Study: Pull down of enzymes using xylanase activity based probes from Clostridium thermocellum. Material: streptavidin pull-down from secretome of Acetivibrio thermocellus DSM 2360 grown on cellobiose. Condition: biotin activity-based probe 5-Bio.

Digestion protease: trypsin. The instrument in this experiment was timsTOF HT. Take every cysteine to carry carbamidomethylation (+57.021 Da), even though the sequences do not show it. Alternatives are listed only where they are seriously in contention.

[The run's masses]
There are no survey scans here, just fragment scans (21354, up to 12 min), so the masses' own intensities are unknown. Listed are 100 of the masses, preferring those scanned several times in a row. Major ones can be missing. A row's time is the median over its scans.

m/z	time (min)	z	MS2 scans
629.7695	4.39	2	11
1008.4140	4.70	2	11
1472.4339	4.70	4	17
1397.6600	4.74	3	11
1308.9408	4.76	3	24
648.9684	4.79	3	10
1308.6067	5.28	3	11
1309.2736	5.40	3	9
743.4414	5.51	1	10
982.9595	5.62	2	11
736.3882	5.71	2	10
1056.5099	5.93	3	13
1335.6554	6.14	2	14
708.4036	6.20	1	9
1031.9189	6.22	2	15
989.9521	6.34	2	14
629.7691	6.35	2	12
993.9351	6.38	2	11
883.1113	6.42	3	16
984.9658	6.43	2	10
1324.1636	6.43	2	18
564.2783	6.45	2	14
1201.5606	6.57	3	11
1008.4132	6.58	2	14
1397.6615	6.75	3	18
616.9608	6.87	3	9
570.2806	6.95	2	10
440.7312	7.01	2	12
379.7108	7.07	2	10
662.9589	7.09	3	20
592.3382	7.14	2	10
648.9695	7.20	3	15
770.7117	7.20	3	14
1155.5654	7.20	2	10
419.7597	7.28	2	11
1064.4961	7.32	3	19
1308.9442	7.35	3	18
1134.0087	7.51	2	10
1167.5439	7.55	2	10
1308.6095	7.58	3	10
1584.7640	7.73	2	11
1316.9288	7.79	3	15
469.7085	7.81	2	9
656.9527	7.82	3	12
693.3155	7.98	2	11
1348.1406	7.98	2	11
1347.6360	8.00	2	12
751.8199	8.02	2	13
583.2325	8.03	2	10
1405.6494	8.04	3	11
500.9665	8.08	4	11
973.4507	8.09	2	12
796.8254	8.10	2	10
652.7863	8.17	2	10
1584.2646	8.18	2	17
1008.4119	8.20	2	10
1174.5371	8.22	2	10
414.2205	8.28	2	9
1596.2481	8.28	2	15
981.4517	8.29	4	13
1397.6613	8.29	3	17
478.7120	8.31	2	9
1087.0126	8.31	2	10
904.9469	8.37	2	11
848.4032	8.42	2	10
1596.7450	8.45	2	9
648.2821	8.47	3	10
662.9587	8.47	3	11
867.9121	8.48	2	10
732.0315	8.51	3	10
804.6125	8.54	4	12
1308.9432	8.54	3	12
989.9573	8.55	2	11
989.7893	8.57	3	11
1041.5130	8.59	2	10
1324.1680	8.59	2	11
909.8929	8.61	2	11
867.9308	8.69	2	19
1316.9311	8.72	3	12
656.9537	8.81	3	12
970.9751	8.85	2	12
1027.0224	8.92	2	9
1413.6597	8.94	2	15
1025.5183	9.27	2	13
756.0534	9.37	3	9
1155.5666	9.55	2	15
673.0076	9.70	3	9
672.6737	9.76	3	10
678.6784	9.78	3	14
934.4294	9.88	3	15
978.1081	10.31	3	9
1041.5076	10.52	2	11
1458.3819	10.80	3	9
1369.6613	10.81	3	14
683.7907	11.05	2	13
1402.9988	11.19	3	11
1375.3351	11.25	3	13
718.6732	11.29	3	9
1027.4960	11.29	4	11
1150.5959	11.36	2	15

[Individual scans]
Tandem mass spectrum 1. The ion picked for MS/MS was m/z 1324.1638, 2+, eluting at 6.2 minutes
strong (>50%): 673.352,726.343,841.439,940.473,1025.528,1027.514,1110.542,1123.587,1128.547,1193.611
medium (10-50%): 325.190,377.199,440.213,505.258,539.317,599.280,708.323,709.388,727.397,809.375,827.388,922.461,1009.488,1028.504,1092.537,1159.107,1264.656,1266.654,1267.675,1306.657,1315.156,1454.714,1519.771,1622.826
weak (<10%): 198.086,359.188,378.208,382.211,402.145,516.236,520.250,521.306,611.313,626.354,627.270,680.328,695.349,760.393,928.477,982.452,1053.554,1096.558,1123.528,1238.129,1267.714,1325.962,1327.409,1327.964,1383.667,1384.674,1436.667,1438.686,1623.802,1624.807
Leading candidate: DGASAPQVTLSTPSAAPAPSPAPAQETK (confident)
Ions assigned: 377.199 is y3, 505.258 is y4, 673.352 is y6, 841.439 is y8, 928.477 is y9, 1025.528 is y10, 1096.558 is y11, 1193.611 is y12, 1264.656 is y13, 1519.771 is y16, 760.393 is y16++, 1123.587 is y23++, 1159.107 is y24++, 1238.129 is y26++, 1266.654 is y27++, 627.270 is b7, 726.343 is b8, 827.388 is b9, 940.473 is b10, 1027.514 is b11, 1128.547 is b12, 1383.667 is b15, 1454.714 is b16, 1622.826 is b18, 359.188 is y3-H2O, 708.323 is b8-H2O, 809.375 is b9-H2O, 922.461 is b10-H2O, 1009.488 is b11-H2O, 1110.542 is b12-H2O, 599.280 is a7, 1315.156 is p-H2O++, 325.190 is internal PQV, 539.317 is internal PQVTL, 626.354 is internal PQVTLS, 1384.674 is b15 13C

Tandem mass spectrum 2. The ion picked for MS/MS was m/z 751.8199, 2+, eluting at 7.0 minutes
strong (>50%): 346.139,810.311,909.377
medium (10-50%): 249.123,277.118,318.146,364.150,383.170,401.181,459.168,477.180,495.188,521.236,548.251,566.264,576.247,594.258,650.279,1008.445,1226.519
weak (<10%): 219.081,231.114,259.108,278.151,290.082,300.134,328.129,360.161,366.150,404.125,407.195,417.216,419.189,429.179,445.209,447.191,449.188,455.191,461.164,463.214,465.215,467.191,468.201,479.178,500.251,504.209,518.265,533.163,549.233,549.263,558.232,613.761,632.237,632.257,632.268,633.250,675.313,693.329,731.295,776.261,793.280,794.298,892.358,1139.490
Leading candidate: EFSMVVCENEMK (confident)
Ions assigned: 278.151 is y2, 407.195 is y3, 521.236 is y4, 650.279 is y5, 810.311 is y6, 909.377 is y7, 455.191 is y7++, 1008.445 is y8, 1139.490 is y9, 1226.519 is y10, 613.761 is y10++, 277.118 is b2, 364.150 is b3, 495.188 is b4, 594.258 is b5, 693.329 is b6, 504.209 is y4-NH3, 632.268 is y5-H2O, 633.250 is y5-NH3, 793.280 is y6-NH3, 892.358 is y7-NH3, 259.108 is b2-H2O, 346.139 is b3-H2O, 477.180 is b4-H2O, 576.247 is b5-H2O, 675.313 is b6-H2O, 249.123 is a2, 467.191 is a4, 566.264 is a5, 219.081 is internal SM, 231.114 is internal MV, 290.082 is internal CE, 318.146 is internal SMV, 404.125 is internal CEN, 417.216 is internal SMVV, 465.215 is internal FSMV, 533.163 is internal CENE

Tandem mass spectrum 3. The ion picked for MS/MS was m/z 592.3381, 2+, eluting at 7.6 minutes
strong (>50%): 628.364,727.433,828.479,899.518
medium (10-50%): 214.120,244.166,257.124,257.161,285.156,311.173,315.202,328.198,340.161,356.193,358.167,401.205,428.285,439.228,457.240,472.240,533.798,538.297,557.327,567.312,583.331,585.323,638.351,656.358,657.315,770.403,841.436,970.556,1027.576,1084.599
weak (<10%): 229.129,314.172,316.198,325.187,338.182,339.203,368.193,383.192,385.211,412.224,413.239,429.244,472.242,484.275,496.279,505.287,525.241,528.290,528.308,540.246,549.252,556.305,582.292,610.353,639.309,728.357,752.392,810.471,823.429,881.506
Leading candidate: VGGAATVAELAPK (confident)
Ions assigned: 244.166 is y2, 315.202 is y3, 428.285 is y4, 557.327 is y5, 628.364 is y6, 727.433 is y7, 828.479 is y8, 899.518 is y9, 970.556 is y10, 1027.576 is y11, 1084.599 is y12, 214.120 is b3, 285.156 is b4, 356.193 is b5, 457.240 is b6, 556.305 is b7, 610.353 is y6-H2O, 810.471 is y8-H2O, 881.506 is y9-H2O, 505.287 is y11-H2O++, 533.798 is y12-H2O++, 338.182 is b5-H2O, 439.228 is b6-H2O, 538.297 is b7-H2O, 257.161 is a4, 328.198 is a5, 429.244 is a6, 583.331 is p-H2O++, 257.124 is internal GGAA, 314.172 is internal AEL, 401.205 is internal TVAE, 413.239 is internal VAEL

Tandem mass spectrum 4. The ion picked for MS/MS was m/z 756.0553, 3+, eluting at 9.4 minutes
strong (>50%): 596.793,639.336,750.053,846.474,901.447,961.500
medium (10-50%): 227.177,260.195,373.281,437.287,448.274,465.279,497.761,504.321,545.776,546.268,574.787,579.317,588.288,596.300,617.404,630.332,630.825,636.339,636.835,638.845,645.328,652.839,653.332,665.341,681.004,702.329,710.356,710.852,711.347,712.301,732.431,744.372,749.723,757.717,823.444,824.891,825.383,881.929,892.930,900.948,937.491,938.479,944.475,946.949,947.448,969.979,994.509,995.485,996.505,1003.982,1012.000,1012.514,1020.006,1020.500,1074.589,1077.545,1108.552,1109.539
Leading candidate: IITHPNFNGN[Ammonia-loss]TLDNDIMLIK (likely)
Ions assigned: 260.195 is y2, 373.281 is y3, 504.321 is y4, 617.404 is y5, 732.431 is y6, 846.474 is y7, 961.500 is y8, 1074.589 is y9, 636.835 is y11++, 665.341 is y12++, 901.447 is y16++, 969.979 is y17++, 1020.500 is y18++, 227.177 is b2, 465.279 is b4, 823.444 is b7, 937.491 is b8, 994.509 is b9, 497.761 is b9++, 546.268 is b10++, 596.793 is b11++, 653.332 is b12++, 710.852 is b13++, 825.383 is b15++, 881.929 is b16++, 947.448 is b17++, 1003.982 is b18++, 944.475 is y8-NH3, 579.317 is y10-H2O++, 892.930 is y16-NH3++, 1012.000 is y18-NH3++, 588.288 is b11-NH3++, 702.329 is b13-NH3++, 995.485 is b18-NH3++, 437.287 is a4, 750.053 is p-H2O+++, 711.347 is b13++ 13C

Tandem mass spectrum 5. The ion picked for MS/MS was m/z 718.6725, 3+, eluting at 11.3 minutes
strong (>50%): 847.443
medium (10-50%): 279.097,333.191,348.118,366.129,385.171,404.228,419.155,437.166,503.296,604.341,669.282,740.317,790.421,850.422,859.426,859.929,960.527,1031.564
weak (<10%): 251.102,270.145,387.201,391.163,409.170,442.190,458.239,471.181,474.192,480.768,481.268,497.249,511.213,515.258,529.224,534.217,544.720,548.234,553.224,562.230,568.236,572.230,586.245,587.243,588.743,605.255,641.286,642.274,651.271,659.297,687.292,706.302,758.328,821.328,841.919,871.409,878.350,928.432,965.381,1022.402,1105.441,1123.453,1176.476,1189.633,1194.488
Leading candidate: YDSAPATDGSGTALGWTVAWK (confident)
Ions assigned: 333.191 is y2, 404.228 is y3, 503.296 is y4, 604.341 is y5, 790.421 is y6, 847.443 is y7, 960.527 is y8, 480.768 is y8++, 1031.564 is y9, 1189.633 is y11, 859.426 is y17++, 279.097 is b2, 366.129 is b3, 437.166 is b4, 534.217 is b5, 605.255 is b6, 706.302 is b7, 821.328 is b8, 878.350 is b9, 965.381 is b10, 1022.402 is b11, 1123.453 is b12, 1194.488 is b13, 387.201 is y3-NH3, 850.422 is y17-H2O++, 348.118 is b3-H2O, 419.155 is b4-H2O, 587.243 is b6-H2O, 1105.441 is b12-H2O, 1176.476 is b13-H2O, 251.102 is a2, 409.170 is a4, 270.145 is internal PAT, 385.171 is internal PATD, 442.190 is internal PATDG, 458.239 is internal LGWT, 529.224 is internal PATDGS, 481.268 is y8++ 13C, 859.929 is y17++ 13C

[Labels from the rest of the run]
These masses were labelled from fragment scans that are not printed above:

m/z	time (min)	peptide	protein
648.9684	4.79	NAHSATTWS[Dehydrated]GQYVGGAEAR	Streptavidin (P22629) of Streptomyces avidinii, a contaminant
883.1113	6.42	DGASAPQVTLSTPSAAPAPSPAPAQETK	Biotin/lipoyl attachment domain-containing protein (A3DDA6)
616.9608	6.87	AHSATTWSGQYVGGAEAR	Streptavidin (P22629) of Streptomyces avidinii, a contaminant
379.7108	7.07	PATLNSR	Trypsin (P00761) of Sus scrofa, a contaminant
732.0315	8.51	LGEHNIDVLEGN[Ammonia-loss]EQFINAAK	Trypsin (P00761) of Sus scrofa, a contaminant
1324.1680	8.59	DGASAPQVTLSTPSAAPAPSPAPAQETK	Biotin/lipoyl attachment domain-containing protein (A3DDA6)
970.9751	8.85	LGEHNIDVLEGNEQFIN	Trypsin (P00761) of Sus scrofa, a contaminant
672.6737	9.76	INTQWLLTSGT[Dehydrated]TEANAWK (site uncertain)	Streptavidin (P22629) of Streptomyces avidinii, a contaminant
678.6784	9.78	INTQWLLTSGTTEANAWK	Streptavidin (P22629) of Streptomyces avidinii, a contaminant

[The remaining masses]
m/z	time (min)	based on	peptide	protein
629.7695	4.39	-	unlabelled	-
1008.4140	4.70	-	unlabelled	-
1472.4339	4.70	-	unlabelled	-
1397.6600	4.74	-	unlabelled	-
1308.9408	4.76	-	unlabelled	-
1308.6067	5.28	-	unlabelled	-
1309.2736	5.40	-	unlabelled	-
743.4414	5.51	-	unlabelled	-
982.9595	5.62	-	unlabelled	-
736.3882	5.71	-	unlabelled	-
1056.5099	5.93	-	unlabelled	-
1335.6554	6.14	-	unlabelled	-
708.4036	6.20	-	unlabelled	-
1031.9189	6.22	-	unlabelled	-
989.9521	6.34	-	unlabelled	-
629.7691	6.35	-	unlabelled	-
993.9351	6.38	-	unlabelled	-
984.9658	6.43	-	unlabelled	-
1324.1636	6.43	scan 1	DGASAPQVTLSTPSAAPAPSPAPAQETK	Biotin/lipoyl attachment domain-containing protein (A3DDA6)
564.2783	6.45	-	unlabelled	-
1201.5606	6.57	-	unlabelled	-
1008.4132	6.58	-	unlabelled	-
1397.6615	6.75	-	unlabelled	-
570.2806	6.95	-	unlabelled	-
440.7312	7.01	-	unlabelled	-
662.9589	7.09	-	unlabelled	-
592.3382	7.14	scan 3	VGGAATVAELAPK	Beta-xylanase (A3DGI0)
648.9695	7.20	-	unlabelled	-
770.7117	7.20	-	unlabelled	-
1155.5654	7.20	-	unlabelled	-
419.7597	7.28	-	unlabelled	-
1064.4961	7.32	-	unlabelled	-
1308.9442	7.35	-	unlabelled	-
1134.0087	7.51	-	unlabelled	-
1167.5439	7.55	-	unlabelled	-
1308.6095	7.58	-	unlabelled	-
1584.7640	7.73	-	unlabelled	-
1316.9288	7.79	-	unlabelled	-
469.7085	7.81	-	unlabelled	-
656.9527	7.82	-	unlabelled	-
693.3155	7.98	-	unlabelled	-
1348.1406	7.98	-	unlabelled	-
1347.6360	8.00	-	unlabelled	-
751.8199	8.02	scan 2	EFSMVVCENEMK	xynZ
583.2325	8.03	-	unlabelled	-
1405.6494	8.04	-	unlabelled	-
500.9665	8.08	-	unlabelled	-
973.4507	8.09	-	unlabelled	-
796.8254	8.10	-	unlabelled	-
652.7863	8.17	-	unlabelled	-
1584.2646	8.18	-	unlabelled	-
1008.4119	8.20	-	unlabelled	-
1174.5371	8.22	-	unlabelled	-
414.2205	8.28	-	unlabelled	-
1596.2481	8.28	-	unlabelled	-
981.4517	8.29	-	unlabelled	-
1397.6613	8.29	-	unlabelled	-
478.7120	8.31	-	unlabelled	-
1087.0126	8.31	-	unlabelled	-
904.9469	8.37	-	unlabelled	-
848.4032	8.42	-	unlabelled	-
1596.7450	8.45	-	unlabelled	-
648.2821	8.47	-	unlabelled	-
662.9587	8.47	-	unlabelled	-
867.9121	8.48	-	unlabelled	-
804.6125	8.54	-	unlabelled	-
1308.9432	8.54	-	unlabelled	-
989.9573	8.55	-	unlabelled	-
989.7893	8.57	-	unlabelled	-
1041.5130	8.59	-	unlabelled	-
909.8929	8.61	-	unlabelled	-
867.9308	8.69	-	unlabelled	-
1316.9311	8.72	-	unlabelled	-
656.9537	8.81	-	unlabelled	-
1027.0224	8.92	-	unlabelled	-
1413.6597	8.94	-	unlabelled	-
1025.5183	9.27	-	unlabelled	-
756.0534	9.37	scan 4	IITHPNFNGN[Ammonia-loss]TLDNDIMLIK (uncertain)	Trypsin (P00761) of Sus scrofa, a contaminant, if the peptide is right
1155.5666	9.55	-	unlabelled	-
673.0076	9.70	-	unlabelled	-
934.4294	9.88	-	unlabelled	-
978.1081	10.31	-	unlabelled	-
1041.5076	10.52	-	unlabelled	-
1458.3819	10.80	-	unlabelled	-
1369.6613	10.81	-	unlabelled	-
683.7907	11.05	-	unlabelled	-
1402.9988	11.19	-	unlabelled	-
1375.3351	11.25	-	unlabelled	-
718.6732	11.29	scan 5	YDSAPATDGSGTALGWTVAWK	Streptavidin (P22629) of Streptomyces avidinii, a contaminant
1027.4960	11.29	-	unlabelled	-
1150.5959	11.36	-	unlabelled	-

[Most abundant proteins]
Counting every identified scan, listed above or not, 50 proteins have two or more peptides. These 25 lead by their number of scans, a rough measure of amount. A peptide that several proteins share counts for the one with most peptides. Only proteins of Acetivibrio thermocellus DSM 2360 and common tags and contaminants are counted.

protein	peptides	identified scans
Streptavidin (P22629, Streptomyces avidinii), a common contaminant	58	880
Beta-xylanase (Cthe_1838, A3DGI0)	63	433
Trypsin (P00761, Sus scrofa), a common contaminant	37	219
Endo-1,4-beta-xylanase Z (xynZ, P10478)	43	134
Beta-xylanase (Cthe_0912, A3DDW7)	38	112
Keratin, type II cytoskeletal 1 (KRT1, P04264, Homo sapiens), a common contaminant	36	111
Keratin, type I cytoskeletal 9 (KRT9, P35527, Homo sapiens), a common contaminant	29	89
Biotin/lipoyl attachment domain-containing protein (Cthe_0700, A3DDA6)	15	80
Periplasmic binding protein/LacI transcriptional regulator (Cthe_0393, A3DCF2)	15	62
Extracellular solute-binding protein family 1 (Cthe_1020, A3DE73)	24	52
Keratin, type I cytoskeletal 10 (KRT10, P13645, Homo sapiens), a common contaminant	21	40
Aldehyde-alcohol dehydrogenase (Cthe_0423, A3DCI2)	18	24
Lipoprotein (Cthe_1555, A3DFQ2)	11	22
Keratin, type II cytoskeletal 2 epidermal (KRT2, P35908, Homo sapiens), a common contaminant	14	19
Ig domain protein (Cthe_2348, A3DHX1)	16	18
Copper amine oxidase-like domain-containing protein (Cthe_1912, A3DGQ2)	11	16
Alcohol dehydrogenase GroES domain protein (Cthe_0388, A3DCE7)	8	16
Carbohydrate-binding CenC domain protein (Cthe_2805, A3DJ75)	10	13
Beta-xylanase (Cthe_2590, A3DIL1)	11	12
Keratin, type II cytoskeletal 5 (KRT5, P13647, Homo sapiens), a common contaminant	7	10
Iron-containing alcohol dehydrogenase (Cthe_0394, A3DCF3)	6	8
Fructose-bisphosphate aldolase (Cthe_0349, A3DCA8)	6	6
Keratin, type I cytoskeletal 14 (KRT14, P02533, Homo sapiens), a common contaminant	5	6
Translation initiation factor IF-2 (infB, A3DE44)	3	6
Hornerin (HRNR, Q86YZ3, Homo sapiens), a common contaminant	5	5